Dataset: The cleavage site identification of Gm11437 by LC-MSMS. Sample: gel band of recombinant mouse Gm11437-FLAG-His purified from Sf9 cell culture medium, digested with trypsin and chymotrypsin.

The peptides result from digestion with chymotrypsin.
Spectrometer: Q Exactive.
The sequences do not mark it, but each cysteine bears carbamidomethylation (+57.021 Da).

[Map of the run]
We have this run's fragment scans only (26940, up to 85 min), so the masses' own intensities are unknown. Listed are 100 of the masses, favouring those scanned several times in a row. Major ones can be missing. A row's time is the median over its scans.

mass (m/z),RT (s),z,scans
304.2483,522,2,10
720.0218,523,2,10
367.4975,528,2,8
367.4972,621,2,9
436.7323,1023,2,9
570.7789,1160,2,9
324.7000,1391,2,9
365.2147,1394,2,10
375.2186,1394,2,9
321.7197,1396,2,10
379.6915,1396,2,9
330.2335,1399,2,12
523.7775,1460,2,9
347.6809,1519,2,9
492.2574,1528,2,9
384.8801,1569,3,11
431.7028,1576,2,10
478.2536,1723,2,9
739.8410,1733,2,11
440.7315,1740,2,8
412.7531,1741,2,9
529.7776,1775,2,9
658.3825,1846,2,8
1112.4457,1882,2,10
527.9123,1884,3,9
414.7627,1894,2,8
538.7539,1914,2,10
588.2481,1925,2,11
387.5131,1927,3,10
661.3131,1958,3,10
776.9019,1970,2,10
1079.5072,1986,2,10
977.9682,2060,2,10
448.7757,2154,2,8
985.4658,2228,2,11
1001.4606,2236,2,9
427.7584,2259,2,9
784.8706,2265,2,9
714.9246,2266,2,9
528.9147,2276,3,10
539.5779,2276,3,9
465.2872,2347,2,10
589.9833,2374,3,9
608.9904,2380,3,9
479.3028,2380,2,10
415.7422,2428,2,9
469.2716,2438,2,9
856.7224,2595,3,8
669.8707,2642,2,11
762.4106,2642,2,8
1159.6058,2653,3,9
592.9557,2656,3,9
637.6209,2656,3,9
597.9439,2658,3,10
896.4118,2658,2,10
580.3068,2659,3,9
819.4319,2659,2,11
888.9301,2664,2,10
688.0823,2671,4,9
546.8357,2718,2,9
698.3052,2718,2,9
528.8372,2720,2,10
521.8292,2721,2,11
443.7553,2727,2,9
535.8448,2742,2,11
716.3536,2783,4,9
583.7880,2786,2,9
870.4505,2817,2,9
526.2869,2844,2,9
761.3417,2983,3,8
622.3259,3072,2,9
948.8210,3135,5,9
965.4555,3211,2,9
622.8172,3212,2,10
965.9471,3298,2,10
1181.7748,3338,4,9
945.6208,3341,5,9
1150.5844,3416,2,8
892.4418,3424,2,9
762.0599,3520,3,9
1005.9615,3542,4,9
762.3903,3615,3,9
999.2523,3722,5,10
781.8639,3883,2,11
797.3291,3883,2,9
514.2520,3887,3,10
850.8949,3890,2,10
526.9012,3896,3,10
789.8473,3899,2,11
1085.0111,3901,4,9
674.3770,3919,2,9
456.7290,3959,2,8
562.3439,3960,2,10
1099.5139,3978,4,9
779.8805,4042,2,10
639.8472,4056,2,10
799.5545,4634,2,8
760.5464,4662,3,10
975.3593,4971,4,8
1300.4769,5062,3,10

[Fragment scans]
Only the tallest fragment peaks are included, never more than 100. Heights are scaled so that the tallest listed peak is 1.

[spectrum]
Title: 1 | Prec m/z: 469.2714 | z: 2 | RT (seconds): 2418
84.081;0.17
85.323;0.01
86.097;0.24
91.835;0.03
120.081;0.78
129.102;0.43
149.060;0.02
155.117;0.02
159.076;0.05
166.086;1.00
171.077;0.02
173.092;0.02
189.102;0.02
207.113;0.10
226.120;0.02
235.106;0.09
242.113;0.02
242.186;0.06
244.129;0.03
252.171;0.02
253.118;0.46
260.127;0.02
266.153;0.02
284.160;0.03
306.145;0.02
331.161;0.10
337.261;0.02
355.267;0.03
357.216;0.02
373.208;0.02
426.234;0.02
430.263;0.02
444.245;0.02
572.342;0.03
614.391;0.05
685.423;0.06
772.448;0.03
Top candidate: KTIQTISF (confidence 60%) or something else (confidence 40%)
Source protein: Chromodomain-helicase-DNA-binding protein 2 (Chd2, E9PZM4) (or a close relative), if the peptide is right
Marked peaks:
84.081	imm(K-NH3)
86.097	imm(L/I)
120.081	imm(F)
166.086	y(1)
235.106	y(2)-H2O
253.118	y(2)
444.245	int(TIQT)
572.342	b(5)
685.423	b(6)
772.448	b(7)

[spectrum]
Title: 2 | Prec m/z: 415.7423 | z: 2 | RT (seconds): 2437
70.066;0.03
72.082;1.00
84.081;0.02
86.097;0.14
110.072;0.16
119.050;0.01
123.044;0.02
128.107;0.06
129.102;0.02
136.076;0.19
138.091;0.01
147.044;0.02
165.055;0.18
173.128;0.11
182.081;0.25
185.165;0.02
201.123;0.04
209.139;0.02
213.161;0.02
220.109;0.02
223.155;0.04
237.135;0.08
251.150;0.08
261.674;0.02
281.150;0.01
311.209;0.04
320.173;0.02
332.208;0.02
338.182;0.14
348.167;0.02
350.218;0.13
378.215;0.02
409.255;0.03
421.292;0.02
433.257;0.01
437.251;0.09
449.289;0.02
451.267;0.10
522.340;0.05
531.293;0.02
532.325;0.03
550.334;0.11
Top candidate: VTVHLVY (confidence 99%)
Source protein: Uncharacterized protein C17orf78 homolog (Gm11437, Q5QR91)
Marked peaks:
72.082	imm(V)
86.097	imm(L/I)
110.072	imm(H)
136.076	imm(Y)
173.128	a(2)
182.081	y(1)
185.165	int(LV-CO)
201.123	b(2)
209.139	int(VH-CO)
213.161	int(LV)
223.155	int(HL-CO)
237.135	int(VH)
251.150	int(HL)
281.150	y(2)
320.173	int(TVH-H2O)
338.182	int(TVH)
350.218	int(VHL)
409.255	a(4)
437.251	b(4)
449.289	int(VHLV)
451.267	int(TVHL)
522.340	a(5)
531.293	y(4)
532.325	b(5)-H2O
550.334	b(5)

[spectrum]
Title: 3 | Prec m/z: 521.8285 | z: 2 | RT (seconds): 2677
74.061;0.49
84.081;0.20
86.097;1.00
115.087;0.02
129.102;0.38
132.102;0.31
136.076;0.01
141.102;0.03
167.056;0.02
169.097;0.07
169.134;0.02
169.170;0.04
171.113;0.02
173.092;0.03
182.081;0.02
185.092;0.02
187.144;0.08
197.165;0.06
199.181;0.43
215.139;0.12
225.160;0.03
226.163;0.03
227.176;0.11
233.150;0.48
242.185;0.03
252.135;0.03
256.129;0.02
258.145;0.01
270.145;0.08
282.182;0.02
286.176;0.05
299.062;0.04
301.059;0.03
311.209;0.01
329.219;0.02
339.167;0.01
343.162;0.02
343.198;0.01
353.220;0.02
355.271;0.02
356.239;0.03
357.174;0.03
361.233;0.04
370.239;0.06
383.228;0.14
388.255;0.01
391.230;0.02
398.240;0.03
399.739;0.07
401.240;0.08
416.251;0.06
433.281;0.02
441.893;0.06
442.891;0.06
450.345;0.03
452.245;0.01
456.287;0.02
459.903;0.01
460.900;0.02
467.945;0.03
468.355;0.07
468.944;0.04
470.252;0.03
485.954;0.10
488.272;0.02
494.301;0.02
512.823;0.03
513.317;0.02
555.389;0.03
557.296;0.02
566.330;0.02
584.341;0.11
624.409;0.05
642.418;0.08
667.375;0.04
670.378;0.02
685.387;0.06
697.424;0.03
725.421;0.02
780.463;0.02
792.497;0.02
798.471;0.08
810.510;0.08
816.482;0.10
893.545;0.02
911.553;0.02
Top candidate: LIKLSSPATL (confidence 99%)
Source protein: Trypsin (P00761, Sus scrofa), a common contaminant
Marked peaks:
74.061	imm(T)
84.081	imm(K-NH3)
86.097	imm(L/I)
132.102	y(1)
141.102	int(PA-CO)
169.097	int(PA)
173.092	int(AT)
185.092	int(SP)
199.181	a(2)
215.139	y(2)-H2O
227.176	b(2)
233.150	y(2)
242.185	int(IK)
252.135	int(PAT-H2O)
256.129	int(SPA)
270.145	int(PAT)
286.176	y(3)-H2O
311.209	int(KLS-H2O)
329.219	int(KLS)
343.162	int(SSPA)
355.271	b(3)
357.174	int(SPAT)
361.233	b(7)-H2O²⁺
370.239	b(7)²⁺
383.228	y(4)-H2O
399.739	y(8)-H2O²⁺
401.240	y(4)
416.251	int(KLSS)
450.345	b(4)-H2O
456.287	b(9)²⁺
468.355	b(4)
488.272	y(5)
512.823	p-H2O²⁺
513.317	p-NH3²⁺
555.389	b(5)
557.296	y(6)-H2O
624.409	b(6)-H2O
642.418	b(6)
670.378	y(7)-H2O
792.497	b(8)-H2O
798.471	y(8)-H2O
810.510	b(8)
816.482	y(8)
893.545	b(9)-H2O
911.553	b(9)

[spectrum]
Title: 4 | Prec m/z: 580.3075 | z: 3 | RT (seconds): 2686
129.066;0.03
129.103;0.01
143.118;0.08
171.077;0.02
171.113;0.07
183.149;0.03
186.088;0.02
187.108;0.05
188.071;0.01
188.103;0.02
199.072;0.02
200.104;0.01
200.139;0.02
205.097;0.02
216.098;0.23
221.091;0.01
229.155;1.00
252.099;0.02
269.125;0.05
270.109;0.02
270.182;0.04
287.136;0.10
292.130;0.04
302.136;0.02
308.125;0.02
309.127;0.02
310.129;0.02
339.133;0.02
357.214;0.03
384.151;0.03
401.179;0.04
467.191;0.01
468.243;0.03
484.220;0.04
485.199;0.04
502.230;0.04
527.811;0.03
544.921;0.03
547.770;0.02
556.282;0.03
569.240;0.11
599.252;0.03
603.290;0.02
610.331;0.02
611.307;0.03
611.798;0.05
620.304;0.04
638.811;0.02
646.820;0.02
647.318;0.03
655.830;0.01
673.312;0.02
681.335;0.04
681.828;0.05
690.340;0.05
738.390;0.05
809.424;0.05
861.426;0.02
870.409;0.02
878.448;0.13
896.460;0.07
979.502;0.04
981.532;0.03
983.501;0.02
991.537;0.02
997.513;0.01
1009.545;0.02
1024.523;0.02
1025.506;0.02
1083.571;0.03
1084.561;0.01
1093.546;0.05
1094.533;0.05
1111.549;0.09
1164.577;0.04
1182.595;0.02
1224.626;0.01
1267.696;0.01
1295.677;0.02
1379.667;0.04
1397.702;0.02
Top candidate: TNANTPDRLQQASLPL (confidence 99%)
Source protein: Chymotrypsinogen A (P00766, Bos taurus), a common contaminant
Marked peaks:
186.088	int(NA)
188.103	a(2)
199.072	b(2)-NH3
200.104	int(QA)
216.098	b(2)
229.155	y(2)
269.125	b(3)-H2O
270.109	b(3)-NH3
287.136	b(3)
384.151	b(4)-NH3
401.179	b(4)
484.220	b(5)-H2O
485.199	b(5)-NH3
502.230	b(5)
547.770	b(10)-NH3²⁺
556.282	b(10)²⁺
610.331	y(11)-H2O²⁺
611.307	b(11)-H2O²⁺
611.798	b(11)-NH3²⁺
620.304	b(11)²⁺
646.820	b(12)-H2O²⁺
647.318	b(12)-NH3²⁺
655.830	b(12)²⁺
690.340	b(13)-H2O²⁺
738.390	int(PDRLQQ)
870.409	b(8)
983.501	b(9)
1093.546	b(10)-H2O
1094.533	b(10)-NH3
1111.549	b(10)
1379.667	b(13)-H2O
1397.702	b(13)

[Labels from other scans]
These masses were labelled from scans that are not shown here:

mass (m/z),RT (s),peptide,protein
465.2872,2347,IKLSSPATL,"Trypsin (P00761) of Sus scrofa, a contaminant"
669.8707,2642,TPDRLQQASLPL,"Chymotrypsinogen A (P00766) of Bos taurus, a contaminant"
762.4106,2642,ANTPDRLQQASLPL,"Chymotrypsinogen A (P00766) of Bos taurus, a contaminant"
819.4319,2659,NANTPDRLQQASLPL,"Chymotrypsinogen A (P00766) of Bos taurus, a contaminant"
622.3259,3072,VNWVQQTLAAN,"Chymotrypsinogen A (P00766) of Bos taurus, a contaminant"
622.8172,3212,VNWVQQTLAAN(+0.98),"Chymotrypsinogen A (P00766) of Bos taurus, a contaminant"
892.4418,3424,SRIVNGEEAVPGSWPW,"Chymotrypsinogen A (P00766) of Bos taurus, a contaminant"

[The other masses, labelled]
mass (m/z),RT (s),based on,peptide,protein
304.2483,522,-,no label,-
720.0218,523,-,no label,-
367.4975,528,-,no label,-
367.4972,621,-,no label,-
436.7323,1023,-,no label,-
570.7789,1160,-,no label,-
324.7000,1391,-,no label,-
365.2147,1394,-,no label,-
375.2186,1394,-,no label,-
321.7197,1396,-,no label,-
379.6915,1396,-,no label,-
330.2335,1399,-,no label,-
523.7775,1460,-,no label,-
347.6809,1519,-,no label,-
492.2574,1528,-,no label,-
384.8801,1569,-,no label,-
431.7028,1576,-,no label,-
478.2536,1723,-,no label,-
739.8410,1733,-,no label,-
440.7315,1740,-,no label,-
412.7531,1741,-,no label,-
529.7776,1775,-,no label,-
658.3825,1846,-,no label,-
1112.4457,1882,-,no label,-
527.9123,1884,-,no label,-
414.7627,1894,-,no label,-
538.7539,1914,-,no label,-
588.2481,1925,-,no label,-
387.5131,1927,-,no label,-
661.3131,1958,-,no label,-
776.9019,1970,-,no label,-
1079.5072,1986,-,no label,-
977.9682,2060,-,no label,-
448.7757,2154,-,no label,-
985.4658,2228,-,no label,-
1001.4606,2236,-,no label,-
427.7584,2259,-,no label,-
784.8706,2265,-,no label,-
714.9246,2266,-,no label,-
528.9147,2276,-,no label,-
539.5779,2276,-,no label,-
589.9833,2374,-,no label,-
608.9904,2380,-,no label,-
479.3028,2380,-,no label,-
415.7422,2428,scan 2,VTVHLVY,Gm11437
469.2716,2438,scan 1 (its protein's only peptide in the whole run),KTIQTISF (uncertain),"Chd2 (or a close relative), if the peptide is right (rests on one peptide)"
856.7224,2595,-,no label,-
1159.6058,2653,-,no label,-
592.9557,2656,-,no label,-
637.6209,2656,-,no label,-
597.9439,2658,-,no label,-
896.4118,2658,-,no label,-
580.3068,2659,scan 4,TNANTPDRLQQASLPL,"Chymotrypsinogen A (P00766) of Bos taurus, a contaminant"
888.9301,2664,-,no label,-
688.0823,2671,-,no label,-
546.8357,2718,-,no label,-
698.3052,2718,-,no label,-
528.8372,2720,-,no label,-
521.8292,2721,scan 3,LIKLSSPATL,"Trypsin (P00761) of Sus scrofa, a contaminant"
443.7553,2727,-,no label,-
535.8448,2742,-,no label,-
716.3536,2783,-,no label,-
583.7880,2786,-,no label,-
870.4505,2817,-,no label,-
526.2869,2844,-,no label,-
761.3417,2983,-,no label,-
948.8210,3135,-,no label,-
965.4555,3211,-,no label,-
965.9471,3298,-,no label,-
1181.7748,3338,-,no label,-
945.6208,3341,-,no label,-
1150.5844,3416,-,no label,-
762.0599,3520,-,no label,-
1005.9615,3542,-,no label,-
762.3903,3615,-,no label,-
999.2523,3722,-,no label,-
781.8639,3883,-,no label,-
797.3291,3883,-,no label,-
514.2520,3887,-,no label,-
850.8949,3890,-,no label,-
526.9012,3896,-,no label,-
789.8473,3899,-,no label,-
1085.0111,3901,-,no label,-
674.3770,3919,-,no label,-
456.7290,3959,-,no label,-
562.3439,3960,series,"probably a PEG-type polymer or detergent, in a series with steps of C2H4O",-
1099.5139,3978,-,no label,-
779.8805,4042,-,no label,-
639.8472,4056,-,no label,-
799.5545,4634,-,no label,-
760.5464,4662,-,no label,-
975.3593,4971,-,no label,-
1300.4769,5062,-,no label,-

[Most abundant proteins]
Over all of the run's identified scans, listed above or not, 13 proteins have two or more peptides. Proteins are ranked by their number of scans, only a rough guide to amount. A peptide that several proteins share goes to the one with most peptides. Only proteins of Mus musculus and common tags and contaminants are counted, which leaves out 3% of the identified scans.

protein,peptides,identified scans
"Chymotrypsinogen A (P00766, Bos taurus), a common contaminant",103,680
"Trypsin (P00761, Sus scrofa), a common contaminant",54,171
"Uncharacterized protein C17orf78 homolog (Gm11437, Q5QR91)",18,47
"Keratin, type II cytoskeletal 1 (KRT1, P04264, Homo sapiens), a common contaminant",18,36
"Keratin, type I cytoskeletal 10 (KRT10, P13645, Homo sapiens), a common contaminant",11,15
"Keratin, type I cytoskeletal 9 (KRT9, P35527, Homo sapiens), a common contaminant",9,15
"Keratin, type II cytoskeletal 2 epidermal (KRT2, P35908, Homo sapiens), a common contaminant",5,10
"Maltose/maltodextrin-binding periplasmic protein (malE, P0AEX9, Escherichia coli)",6,8
"Albumin (ALB, P02769, Bos taurus), a common contaminant",2,3
"trypsin (Try10, Q792Z1)",2,3
"Calmodulin-1 (Calm1, P0DP26) (or a close relative)",2,2
"Keratin, type II cytoskeletal 5 (KRT5, P13647, Homo sapiens), a common contaminant",2,2
"Beta-casein (CSN2, P02666, Bos taurus), a common contaminant",2,2